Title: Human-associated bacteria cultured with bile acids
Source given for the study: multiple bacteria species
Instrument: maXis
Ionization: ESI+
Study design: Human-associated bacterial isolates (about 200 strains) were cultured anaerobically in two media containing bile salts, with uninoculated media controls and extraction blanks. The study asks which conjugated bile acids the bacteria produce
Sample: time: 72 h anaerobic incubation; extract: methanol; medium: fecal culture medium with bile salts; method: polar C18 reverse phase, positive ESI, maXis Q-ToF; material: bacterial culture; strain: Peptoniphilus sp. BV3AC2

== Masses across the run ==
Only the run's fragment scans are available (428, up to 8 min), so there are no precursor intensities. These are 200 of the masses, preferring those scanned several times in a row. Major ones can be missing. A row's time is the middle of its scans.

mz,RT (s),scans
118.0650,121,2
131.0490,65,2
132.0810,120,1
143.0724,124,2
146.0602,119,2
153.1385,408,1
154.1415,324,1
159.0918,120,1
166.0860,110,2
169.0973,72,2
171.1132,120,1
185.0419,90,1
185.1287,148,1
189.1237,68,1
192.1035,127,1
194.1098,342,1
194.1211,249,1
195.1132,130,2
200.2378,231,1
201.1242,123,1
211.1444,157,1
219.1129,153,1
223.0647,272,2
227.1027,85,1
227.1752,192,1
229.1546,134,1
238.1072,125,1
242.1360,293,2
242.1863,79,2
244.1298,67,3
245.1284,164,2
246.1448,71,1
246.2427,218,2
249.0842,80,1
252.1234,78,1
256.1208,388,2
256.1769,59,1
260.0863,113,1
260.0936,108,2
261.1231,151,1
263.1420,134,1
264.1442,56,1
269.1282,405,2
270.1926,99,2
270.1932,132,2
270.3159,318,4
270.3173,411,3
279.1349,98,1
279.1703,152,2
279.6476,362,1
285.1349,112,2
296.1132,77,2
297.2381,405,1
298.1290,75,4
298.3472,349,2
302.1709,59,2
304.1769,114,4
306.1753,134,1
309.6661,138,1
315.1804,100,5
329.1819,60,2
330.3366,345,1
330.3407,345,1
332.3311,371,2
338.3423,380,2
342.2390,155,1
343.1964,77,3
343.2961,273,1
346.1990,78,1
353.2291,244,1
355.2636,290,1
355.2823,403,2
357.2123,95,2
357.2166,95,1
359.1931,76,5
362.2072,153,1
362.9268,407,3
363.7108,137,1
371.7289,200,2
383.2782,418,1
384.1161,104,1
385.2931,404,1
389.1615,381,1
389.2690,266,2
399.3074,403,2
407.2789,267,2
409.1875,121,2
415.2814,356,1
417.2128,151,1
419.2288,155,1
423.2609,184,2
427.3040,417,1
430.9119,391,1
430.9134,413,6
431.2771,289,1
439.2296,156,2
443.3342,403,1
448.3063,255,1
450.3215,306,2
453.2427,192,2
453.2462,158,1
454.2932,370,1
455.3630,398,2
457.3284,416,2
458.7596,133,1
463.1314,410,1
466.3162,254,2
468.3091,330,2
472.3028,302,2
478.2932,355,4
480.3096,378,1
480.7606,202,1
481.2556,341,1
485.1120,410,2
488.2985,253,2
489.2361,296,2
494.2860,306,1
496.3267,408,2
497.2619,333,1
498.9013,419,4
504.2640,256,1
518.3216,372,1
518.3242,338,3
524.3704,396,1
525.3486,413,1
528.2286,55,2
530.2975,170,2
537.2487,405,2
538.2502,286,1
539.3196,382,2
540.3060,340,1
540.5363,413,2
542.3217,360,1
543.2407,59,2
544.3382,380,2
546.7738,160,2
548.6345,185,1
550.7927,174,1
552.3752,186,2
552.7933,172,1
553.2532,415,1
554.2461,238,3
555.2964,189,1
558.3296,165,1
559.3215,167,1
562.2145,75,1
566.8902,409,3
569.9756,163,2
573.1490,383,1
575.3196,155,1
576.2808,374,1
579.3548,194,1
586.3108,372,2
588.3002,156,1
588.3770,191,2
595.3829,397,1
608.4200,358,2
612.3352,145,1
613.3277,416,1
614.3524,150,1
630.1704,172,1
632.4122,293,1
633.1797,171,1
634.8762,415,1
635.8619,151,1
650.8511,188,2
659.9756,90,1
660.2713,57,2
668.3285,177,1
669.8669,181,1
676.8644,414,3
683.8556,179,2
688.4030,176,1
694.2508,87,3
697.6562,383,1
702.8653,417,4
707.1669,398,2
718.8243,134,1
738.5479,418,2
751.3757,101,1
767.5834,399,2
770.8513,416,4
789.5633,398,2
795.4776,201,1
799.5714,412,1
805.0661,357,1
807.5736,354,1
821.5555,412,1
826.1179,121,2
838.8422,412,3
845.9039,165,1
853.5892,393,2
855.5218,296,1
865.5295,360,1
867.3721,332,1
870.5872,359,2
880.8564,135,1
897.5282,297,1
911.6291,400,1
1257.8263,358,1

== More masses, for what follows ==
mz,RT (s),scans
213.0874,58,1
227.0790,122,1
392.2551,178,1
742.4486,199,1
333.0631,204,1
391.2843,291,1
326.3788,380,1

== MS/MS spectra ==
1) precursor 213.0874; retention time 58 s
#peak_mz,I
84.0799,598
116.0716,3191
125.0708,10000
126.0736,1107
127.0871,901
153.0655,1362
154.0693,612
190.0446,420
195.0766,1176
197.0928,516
Tentatively O=C(O)CC1NC(=O)C2CCCN2C1=O or a related isomer (C9H12N2O4, [M+H]+). Confidence 0.50. Class: Carboxylic acids and derivatives.
Peak formulas, by exact mass:
- 84.0799: C5H10N+
- 125.0708: C6H9N2O+ (loss of C3H4O3)
- 127.0871: C6H11N2O+ (loss of C3H2O3)
- 153.0655: C7H9N2O2+ (loss of C2H4O2)
- 195.0766: C9H11N2O3+ (loss of H2O)

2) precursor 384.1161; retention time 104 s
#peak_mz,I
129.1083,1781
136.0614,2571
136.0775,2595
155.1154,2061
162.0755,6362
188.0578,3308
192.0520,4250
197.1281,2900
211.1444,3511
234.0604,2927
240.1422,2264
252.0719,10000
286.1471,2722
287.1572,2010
[M+H]+ of C14H17N5O8; probably S-N6-succinyladenosine, O=C(O)CC(Nc1ncnc2c1ncn2C1OC(CO)C(O)C1O)C(=O)O or a near isomer. Confidence 0.74.
Peak formulas, by exact mass:
- 162.0755: C6H12NO4+
- 192.0520: C7H6N5O2+
- 234.0604: C8H12NO7+
Ranked candidates for C14H17N5O8 [M+H]+:
- S-N6-succinyladenosine, O=C(O)CC(Nc1ncnc2c1ncn2C1OC(CO)C(O)C1O)C(=O)O 45%
- other 55%

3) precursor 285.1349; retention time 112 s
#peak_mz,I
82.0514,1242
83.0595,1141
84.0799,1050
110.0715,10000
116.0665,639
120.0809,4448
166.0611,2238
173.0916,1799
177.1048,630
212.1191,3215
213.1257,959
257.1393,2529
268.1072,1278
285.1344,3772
Tentatively CYCLO(-HIS-PHE), O=C1NC(Cc2cnc[nH]2)C(=O)NC1Cc1ccccc1 or a related isomer (C15H16N4O2, [M+H]+). Confidence 0.67. Class: Carboxylic acids and derivatives.
Peak formulas, by exact mass:
- 83.0595: C4H7N2+
- 84.0799: C5H10N+
- 110.0715: C5H8N3+
- 120.0809: C8H10N+
- 166.0611: C7H8N3O2+
- 212.1191: C13H14N3+ (loss of C2H3NO2)
- 257.1393: C14H17N4O+ (loss of CO)
- 268.1072: C15H14N3O2+ (loss of NH3)
- 285.1344: precursor

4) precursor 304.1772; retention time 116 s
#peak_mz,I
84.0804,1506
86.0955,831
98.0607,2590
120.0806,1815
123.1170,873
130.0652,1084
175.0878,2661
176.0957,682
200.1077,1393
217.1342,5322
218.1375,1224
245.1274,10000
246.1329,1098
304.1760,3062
[M+H]+ of C15H21N5O2; probably N=C(N)NCCCC1NC(=O)C(Cc2ccccc2)NC1=O or a near isomer. Confidence 0.76. Class: Carboxylic acids and derivatives.
Peak formulas, by exact mass:
- 84.0804: C5H10N+
- 86.0955: C5H12N+
- 98.0607: C5H8NO+
- 120.0806: C8H10N+
- 123.1170: C9H15+
- 130.0652: C9H8N+
- 200.1077: C13H14NO+
- 217.1342: C13H17N2O+ (loss of C2H5N3O)
- 304.1760: precursor

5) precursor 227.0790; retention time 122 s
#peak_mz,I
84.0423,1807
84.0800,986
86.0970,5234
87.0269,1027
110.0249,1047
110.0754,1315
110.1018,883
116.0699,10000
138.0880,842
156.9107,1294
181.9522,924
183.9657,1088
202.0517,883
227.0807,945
Tentatively Tryptophan, NC(Cc1c[nH]c2ccccc12)C(=O)O (C11H12N2O2, [M+Na]+). Another ion of the same compound would help confirm this. Confidence 0.54.
Peak formulas, by exact mass:
- 84.0423: C2H7NNaO+
- 84.0800: C5H10N+
- 116.0699: C5H10NO2+
- 227.0807: precursor

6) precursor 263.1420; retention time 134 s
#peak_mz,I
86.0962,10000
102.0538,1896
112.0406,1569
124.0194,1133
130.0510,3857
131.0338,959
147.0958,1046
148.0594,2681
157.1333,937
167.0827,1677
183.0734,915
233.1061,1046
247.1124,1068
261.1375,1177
Tentatively Leu-met, CSCCC(NC(=O)C(N)CC(C)C)C(=O)O or a related isomer (C11H22N2O3S, [M+H]+).

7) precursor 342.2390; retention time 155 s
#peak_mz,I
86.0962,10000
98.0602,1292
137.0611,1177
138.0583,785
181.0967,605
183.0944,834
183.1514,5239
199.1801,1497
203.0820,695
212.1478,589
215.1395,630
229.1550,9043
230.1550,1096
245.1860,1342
Tentatively diprotin A, CCC(C)C(N)C(=O)N1CCCC1C(=O)NC(C(=O)O)C(C)CC or a related isomer (C17H31N3O4, [M+H]+). Confidence 0.56. Class: Carboxylic acids and derivatives.
Peak formulas, by exact mass:
- 86.0962: C5H12N+
- 98.0602: C5H8NO+
- 181.0967: C9H13N2O2+
- 199.1801: C11H23N2O+
- 215.1395: C10H19N2O3+
- 229.1550: C11H21N2O3+
- 230.1550: C15H20NO+
- 245.1860: C12H25N2O3+ (loss of C5H7NO)
Ranked candidates for C17H31N3O4 [M+H]+:
- diprotin A, CCC(C)C(N)C(=O)N1CCCC1C(=O)NC(C(=O)O)C(C)CC 23%
- Leu-Pro-Ile, CCC(C)C(NC(=O)C1CCCN1C(=O)C(N)CC(C)C)C(=O)O 4%
- Ile-Pro-Leu, CCC(C)C(N)C(=O)N1CCCC1C(=O)NC(CC(C)C)C(=O)O 4%
- other 69%

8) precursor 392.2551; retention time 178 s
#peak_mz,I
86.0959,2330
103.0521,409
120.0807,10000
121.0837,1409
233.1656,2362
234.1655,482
Tentatively Phe-Ile-Leu, CCC(C)C(NC(=O)C(N)Cc1ccccc1)C(=O)NC(CC(C)C)C(=O)O or a related isomer (C21H33N3O4, [M+H]+). Confidence 0.52. Class: Polypeptides.
Peak formulas, by exact mass:
- 86.0959: C5H12N+
- 120.0807: C8H10N+
- 233.1656: C14H21N2O+

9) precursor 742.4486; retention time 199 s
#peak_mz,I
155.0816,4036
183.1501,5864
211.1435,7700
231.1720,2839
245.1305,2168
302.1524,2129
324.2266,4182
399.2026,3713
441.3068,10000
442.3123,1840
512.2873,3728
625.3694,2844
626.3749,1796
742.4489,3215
Tentatively CCC(C)C(NC(=O)C(NC(=O)C1CCCN1C(=O)C(Cc1ccccc1)NC(=O)C1CCCN1C(=O)CN)C(C)CC)C(=O)NC(C(=O)O)C(C)C or a related isomer (C38H59N7O8, [M+H]+). Confidence 0.52. Class: Polypeptides.
Peak formulas, by exact mass:
- 155.0816: C7H11N2O2+
- 183.1501: C10H19N2O+
- 211.1435: C11H19N2O2+
- 231.1720: C14H21N3+•
- 441.3068: C22H41N4O5+
- 512.2873: C27H38N5O5+
- 625.3694: C33H49N6O6+
- 626.3749: C33H50N6O6+•
- 742.4489: precursor
Ranked candidates for C38H59N7O8 [M+H]+:
- CCC(C)C(NC(=O)C(NC(=O)C1CCCN1C(=O)C(Cc1ccccc1)NC(=O)C1CCCN1C(=O)CN)C(C)CC)C(=O)NC(C(=O)O)C(C)C 42%
- CCC(C)C(NC(=O)C1CCCN1C(=O)C(Cc1ccccc1)NC(=O)C1CCCN1C(=O)CN)C(=O)NC(CC(C)C)C(=O)NC(C(=O)O)C(C)C 12%
- other 46%

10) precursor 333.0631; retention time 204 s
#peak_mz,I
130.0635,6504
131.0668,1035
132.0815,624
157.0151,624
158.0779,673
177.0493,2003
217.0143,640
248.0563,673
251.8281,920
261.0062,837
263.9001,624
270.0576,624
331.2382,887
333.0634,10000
Tentatively Sulfadimethoxine, COc1cc(NS(=O)(=O)c2ccc(N)cc2)nc(OC)n1 (C12H14N4O4S, [M+Na]+). Confidence 0.52. Class: Benzene and substituted derivatives. Another ion of the same compound would help confirm this.
Peak formulas, by exact mass:
- 130.0635: C7H9NNa+
- 132.0815: C9H10N+
- 217.0143: C7H6N4NaOS+
- 248.0563: C7H12N4O4S+•
- 333.0634: precursor

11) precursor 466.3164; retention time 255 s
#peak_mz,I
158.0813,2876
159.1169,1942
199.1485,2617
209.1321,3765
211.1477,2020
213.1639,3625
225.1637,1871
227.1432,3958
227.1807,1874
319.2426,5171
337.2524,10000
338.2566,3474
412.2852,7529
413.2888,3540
glycocholic acid, C26H43NO6, [M+H]+, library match (level 2). SMILES CC(CCC(O)=NCC(=O)O)C1CCC2C3C(O)CC4CC(O)CCC4(C)C3CC(O)C12C. (Steroids and steroid derivatives).
Peak formulas, by exact mass:
- 158.0813: C7H12NO3+
- 159.1169: C12H15+
- 199.1485: C15H19+
- 209.1321: C16H17+
- 211.1477: C16H19+
- 213.1639: C16H21+
- 225.1637: C17H21+
- 227.1432: C16H19O+
- 227.1807: C17H23+
- 319.2426: C24H31+
- 337.2524: C24H33O+
- 412.2852: C26H38NO3+ (loss of 3 H2O)

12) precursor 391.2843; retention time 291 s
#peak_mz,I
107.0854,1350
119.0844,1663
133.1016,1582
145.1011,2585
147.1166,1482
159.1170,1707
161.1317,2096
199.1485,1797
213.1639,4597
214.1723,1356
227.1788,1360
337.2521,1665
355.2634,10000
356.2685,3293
Neutral formula C24H40O5 ([M+H-H2O]+); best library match cholic acid, SMILES CC(CCC(=O)O)C1CCC2C3C(O)CC4CC(O)CCC4(C)C3CC(O)C12C. A positional isomer or stereoisomer could give the same spectrum. (Lipids and lipid-like molecules > Steroids and steroid derivatives).
Peak formulas, by exact mass:
- 107.0854: C8H11+
- 133.1016: C10H13+
- 145.1011: C11H13+
- 147.1166: C11H15+
- 159.1170: C12H15+
- 161.1317: C12H17+
- 199.1485: C15H19+
- 213.1639: C16H21+
- 214.1723: C16H22+•
- 227.1788: C17H23+
- 337.2521: C24H33O+ (loss of 3 H2O)
- 355.2634: C24H35O2+ (loss of 2 H2O)

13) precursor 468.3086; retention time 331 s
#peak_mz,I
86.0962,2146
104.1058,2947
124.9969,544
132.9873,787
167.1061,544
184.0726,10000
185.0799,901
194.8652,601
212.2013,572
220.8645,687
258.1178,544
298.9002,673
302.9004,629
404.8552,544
Level 3: LPC 14:0 | C22H46NO7P | [M+H]+. Branching and the place of the chain on the backbone are not determined.
Peak formulas, by exact mass:
- 86.0962: C5H12N+
- 167.1061: C10H15O2+
- 184.0726: C5H15NO4P+
- 185.0799: C9H13O4+
- 212.2013: C13H26NO+

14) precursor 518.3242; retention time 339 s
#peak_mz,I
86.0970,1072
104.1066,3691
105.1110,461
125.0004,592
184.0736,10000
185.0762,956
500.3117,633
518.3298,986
Fragments are those of a lysophosphatidylcholine. Mass fits LPC 18:3, C26H48NO7P, as [M+H]+. The chain is known only by its carbons and double bonds.
Peak formulas, by exact mass:
- 86.0970: C5H12N+
- 104.1066: C5H14NO+
- 125.0004: C2H6O4P+
- 184.0736: C5H15NO4P+
- 500.3117: C26H47NO6P+ (loss of H2O)
- 518.3298: precursor

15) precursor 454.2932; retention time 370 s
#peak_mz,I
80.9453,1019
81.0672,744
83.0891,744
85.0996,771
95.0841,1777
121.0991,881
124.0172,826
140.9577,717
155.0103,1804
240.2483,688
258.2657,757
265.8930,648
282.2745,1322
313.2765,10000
Lipid: LPE 16:0 (C21H44NO7P, [M+H]+).
Peak formulas, by exact mass:
- 140.9577: CH2O6P+
- 155.0103: C3H8O5P+

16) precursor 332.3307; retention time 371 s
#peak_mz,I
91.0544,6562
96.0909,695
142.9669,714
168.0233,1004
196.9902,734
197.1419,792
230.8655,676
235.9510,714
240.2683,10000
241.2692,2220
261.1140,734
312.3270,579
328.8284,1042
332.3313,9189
[M]+ of C23H42N: Benzyl-dimethyl-tetradecylammonium, CCCCCCCCCCCCCC[N+](C)(C)Cc1ccccc1, or an isomer much like it. This scan alone may not settle the call. Confidence 0.90.
Peak formulas, by exact mass:
- 91.0544: C7H7+
- 240.2683: C16H34N+ (loss of C7H8)
- 332.3313: precursor
Ranked candidates:
- Benzyl-dimethyl-tetradecylammonium, CCCCCCCCCCCCCC[N+](C)(C)Cc1ccccc1 as [M]+ 30%
- Piptamine(antibiotic), CCCCCCCCCCCCCCCN(C)Cc1ccccc1 as [M+H]+ 4%
- N-benzylhexadecan-1-amine, CCCCCCCCCCCCCCCCNCc1ccccc1 as [M+H]+ 3%
- other 63%

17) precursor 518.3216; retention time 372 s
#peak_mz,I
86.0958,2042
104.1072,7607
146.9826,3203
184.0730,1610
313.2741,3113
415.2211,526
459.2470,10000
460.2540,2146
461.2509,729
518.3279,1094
Tentative: LPC 16:0 (C24H50NO7P, [M+Na]+). (lysophosphatidylcholine).
Peak formulas, by exact mass:
- 86.0958: C5H12N+
- 104.1072: C5H14NO+
- 146.9826: C2H5NaO4P+
- 313.2741: C19H37O3+
- 415.2211: C19H37NaO6P+
- 459.2470: C21H41NaO7P+ (loss of C3H9N)
- 518.3279: precursor

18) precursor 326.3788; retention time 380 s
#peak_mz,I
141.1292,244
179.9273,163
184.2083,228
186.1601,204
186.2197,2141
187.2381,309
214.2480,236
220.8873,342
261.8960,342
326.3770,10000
Tentatively Didecyl-dimethylammonium, CCCCCCCCCC[N+](C)(C)CCCCCCCCCC or a related isomer (C22H48N, [M]+).

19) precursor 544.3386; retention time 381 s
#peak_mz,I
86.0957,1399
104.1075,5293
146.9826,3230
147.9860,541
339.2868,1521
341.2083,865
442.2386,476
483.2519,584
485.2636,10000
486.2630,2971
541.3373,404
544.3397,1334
C26H52NO7P, [M+Na]+: LPC 18:1 or an isomer (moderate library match). Double-bond position and branching are not determined. Compound class: lysophosphatidylcholine.
Peak formulas, by exact mass:
- 86.0957: C5H12N+
- 104.1075: C5H14NO+
- 146.9826: C2H5NaO4P+
- 339.2868: C19H40NaO3+
- 485.2636: C23H43NaO7P+ (loss of C3H9N)
- 544.3397: precursor

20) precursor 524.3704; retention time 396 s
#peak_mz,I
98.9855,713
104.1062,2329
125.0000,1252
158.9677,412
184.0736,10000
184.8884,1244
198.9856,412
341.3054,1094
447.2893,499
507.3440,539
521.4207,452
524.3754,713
Level 3: LPC 18:0 | C26H54NO7P | [M+H]+. The spectrum gives chain length, not branching or attachment site.
Peak formulas, by exact mass:
- 104.1062: C5H14NO+
- 125.0000: C2H6O4P+
- 184.0736: C5H15NO4P+
- 341.3054: C21H41O3+
- 447.2893: C23H44O6P+
- 507.3440: C26H52O7P+ (loss of NH3)
- 524.3754: precursor

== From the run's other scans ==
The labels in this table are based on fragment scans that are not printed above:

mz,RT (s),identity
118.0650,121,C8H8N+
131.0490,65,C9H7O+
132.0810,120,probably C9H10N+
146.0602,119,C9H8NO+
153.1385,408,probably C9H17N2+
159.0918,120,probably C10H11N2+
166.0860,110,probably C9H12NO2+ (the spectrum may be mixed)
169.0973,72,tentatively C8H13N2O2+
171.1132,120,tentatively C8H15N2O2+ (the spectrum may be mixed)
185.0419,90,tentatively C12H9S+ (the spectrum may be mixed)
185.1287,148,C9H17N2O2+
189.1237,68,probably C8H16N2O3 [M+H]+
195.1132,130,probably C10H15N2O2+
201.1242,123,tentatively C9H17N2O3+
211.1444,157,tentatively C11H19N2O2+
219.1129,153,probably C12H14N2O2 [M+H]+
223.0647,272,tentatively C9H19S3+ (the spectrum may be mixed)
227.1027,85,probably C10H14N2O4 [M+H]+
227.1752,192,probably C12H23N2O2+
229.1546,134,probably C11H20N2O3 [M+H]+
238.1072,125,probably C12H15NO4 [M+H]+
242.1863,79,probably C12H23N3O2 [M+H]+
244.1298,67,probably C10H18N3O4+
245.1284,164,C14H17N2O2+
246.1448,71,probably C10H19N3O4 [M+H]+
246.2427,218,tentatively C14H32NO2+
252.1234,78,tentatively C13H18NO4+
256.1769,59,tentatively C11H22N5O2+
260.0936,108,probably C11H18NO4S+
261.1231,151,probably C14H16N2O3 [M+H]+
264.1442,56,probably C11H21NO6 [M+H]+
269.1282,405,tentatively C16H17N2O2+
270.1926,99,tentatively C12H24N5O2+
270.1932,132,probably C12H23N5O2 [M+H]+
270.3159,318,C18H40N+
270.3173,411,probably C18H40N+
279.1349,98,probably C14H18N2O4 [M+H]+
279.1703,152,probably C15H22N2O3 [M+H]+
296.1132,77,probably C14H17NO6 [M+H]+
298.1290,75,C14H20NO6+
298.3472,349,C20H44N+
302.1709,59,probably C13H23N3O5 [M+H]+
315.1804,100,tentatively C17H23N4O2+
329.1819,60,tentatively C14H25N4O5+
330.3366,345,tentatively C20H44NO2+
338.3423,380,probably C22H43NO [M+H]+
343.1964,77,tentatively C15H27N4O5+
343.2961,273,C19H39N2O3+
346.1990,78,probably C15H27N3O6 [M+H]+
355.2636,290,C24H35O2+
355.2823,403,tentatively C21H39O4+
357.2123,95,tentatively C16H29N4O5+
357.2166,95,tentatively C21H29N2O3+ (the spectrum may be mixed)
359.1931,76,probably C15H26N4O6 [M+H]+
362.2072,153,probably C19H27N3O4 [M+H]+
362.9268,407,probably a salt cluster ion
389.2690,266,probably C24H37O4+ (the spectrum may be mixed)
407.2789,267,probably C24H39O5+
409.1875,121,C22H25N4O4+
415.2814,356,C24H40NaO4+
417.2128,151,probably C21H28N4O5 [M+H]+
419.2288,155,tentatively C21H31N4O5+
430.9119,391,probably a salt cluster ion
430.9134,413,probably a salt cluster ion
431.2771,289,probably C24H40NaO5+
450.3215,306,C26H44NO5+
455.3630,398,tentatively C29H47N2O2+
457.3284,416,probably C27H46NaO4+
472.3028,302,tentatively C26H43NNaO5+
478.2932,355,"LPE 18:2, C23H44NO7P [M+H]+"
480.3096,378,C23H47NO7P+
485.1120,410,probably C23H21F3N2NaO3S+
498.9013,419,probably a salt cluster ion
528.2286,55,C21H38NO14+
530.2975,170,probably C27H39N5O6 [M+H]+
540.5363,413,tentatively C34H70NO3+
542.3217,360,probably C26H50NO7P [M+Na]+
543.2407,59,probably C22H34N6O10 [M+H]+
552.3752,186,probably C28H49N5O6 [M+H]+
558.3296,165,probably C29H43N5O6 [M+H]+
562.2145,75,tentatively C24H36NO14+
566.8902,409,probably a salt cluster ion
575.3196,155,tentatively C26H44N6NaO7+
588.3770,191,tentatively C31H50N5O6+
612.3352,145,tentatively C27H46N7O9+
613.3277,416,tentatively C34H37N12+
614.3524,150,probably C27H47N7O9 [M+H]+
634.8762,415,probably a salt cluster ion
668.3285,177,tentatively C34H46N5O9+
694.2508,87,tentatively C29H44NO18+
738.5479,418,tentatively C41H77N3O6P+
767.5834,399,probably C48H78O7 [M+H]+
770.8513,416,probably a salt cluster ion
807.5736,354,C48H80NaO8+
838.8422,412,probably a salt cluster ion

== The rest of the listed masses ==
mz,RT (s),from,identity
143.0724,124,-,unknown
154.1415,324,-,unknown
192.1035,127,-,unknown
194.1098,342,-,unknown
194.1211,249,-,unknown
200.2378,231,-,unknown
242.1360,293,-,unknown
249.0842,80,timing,probably [M+Na]+ of the molecule that gives 227.1027 (C10H14N2O4)
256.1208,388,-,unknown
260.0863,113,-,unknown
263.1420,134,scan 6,"tentatively Leu-met or an isomer, C11H22N2O3S [M+H]+"
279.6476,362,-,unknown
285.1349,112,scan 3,"tentatively CYCLO(-HIS-PHE) or an isomer, C15H16N4O2 [M+H]+"
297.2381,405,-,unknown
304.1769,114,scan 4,"likely N=C(N)NCCCC1NC(=O)C(Cc2ccccc2)NC1=O or an isomer, C15H21N5O2 [M+H]+"
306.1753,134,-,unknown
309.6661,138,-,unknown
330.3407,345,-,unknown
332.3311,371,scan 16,"likely Benzyl-dimethyl-tetradecylammonium or an isomer, C23H42N [M]+, usually a lab contaminant"
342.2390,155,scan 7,"tentatively diprotin A or an isomer, C17H31N3O4 [M+H]+"
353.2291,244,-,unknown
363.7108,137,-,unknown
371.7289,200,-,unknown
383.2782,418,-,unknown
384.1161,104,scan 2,"likely S-N6-succinyladenosine or an isomer, C14H17N5O8 [M+H]+"
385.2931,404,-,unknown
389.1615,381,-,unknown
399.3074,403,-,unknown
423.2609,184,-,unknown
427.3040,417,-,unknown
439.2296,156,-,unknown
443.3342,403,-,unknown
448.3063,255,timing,probably [M+H-H2O]+ of the molecule that gives 466.3162 (putatively glycocholic acid)
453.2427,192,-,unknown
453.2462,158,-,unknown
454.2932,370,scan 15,"LPE 16:0, C21H44NO7P [M+H]+"
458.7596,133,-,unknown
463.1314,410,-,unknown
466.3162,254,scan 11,"putatively glycocholic acid, C26H43NO6 [M+H]+"
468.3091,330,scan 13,"LPC 14:0, C22H46NO7P [M+H]+"
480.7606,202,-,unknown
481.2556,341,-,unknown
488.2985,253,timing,probably [M+Na]+ of the molecule that gives 466.3162 (putatively glycocholic acid)
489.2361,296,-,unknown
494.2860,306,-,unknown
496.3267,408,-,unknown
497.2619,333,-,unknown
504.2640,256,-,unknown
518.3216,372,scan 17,"tentatively LPC 16:0 or an isomer, C24H50NO7P [M+Na]+"
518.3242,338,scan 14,"LPC 18:3, C26H48NO7P [M+H]+"
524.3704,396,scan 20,"LPC 18:0, C26H54NO7P [M+H]+"
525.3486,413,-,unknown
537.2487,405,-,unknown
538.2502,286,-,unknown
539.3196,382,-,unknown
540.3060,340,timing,probably [M+Na]+ of the molecule that gives 518.3242 (LPC 18:3)
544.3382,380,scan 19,"tentatively LPC 18:1 or an isomer, C26H52NO7P [M+Na]+"
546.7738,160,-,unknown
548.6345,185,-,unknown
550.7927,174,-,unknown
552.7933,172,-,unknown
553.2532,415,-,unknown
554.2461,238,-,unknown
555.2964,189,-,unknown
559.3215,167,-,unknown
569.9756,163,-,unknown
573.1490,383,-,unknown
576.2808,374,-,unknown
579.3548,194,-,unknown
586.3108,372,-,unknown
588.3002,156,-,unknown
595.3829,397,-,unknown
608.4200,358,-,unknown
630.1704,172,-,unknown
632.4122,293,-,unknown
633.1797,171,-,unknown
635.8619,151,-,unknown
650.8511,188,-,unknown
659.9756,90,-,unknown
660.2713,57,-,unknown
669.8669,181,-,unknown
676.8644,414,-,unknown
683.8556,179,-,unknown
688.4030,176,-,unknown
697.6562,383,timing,probably [2M+Na]+ of the molecule that gives 338.3423 (C22H43NO)
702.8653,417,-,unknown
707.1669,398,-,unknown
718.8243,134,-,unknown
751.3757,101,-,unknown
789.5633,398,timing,probably [M+Na]+ of the molecule that gives 767.5834 (C48H78O7)
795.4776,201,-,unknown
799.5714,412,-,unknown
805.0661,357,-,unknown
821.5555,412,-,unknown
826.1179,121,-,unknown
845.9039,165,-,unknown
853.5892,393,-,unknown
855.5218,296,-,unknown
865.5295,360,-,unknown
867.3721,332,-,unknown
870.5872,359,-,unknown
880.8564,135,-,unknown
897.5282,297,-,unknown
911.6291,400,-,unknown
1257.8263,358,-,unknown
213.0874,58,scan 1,"tentatively O=C(O)CC1NC(=O)C2CCCN2C1=O or an isomer, C9H12N2O4 [M+H]+"
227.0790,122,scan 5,"tentatively Tryptophan, C11H12N2O2 [M+Na]+"
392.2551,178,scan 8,"tentatively Phe-Ile-Leu or an isomer, C21H33N3O4 [M+H]+"
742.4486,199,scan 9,"tentatively CCC(C)C(NC(=O)C(NC(=O)C1CCCN1C(=O)C(Cc1ccccc1)NC(=O)C1CCCN1C(=O)CN)C(C)CC)C(=O)NC(C(=O)O)C(C)C or an isomer, C38H59N7O8 [M+H]+"
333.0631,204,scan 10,"tentatively Sulfadimethoxine, C12H14N4O4S [M+Na]+, often an added standard"
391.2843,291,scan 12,"putatively cholic acid, C24H40O5 [M+H-H2O]+"
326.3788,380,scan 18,"tentatively Didecyl-dimethylammonium or an isomer, C22H48N [M]+, usually a lab contaminant"

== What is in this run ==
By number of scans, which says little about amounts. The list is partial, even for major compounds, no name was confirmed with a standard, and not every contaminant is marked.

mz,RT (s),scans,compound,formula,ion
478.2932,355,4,LPE 18:2,C23H44NO7P,[M+H]+
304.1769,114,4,likely N=C(N)NCCCC1NC(=O)C(Cc2ccccc2)NC1=O or an isomer,C15H21N5O2,[M+H]+
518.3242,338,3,LPC 18:3,C26H48NO7P,[M+H]+
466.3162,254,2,putatively glycocholic acid,C26H43NO6,[M+H]+
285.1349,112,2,tentatively CYCLO(-HIS-PHE) or an isomer,C15H16N4O2,[M+H]+
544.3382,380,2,tentatively LPC 18:1 or an isomer,C26H52NO7P,[M+Na]+
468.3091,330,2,LPC 14:0,C22H46NO7P,[M+H]+
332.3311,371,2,"likely Benzyl-dimethyl-tetradecylammonium or an isomer, usually a lab contaminant",C23H42N,[M]+
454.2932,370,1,LPE 16:0,C21H44NO7P,[M+H]+
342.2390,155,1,tentatively diprotin A or an isomer,C17H31N3O4,[M+H]+
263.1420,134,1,tentatively Leu-met or an isomer,C11H22N2O3S,[M+H]+
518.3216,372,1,tentatively LPC 16:0 or an isomer,C24H50NO7P,[M+Na]+
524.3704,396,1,LPC 18:0,C26H54NO7P,[M+H]+
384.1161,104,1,likely S-N6-succinyladenosine or an isomer,C14H17N5O8,[M+H]+
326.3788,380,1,"tentatively Didecyl-dimethylammonium or an isomer, usually a lab contaminant",C22H48N,[M]+
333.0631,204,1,"tentatively Sulfadimethoxine, often an added standard",C12H14N4O4S,[M+Na]+
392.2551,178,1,tentatively Phe-Ile-Leu or an isomer,C21H33N3O4,[M+H]+
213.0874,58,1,tentatively O=C(O)CC1NC(=O)C2CCCN2C1=O or an isomer,C9H12N2O4,[M+H]+
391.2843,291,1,putatively cholic acid,C24H40O5,[M+H-H2O]+
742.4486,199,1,tentatively CCC(C)C(NC(=O)C(NC(=O)C1CCCN1C(=O)C(Cc1ccccc1)NC(=O)C1CCCN1C(=O)CN)C(C)CC)C(=O)NC(C(=O)O)C(C)C or an isomer,C38H59N7O8,[M+H]+
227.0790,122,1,tentatively Tryptophan,C11H12N2O2,[M+Na]+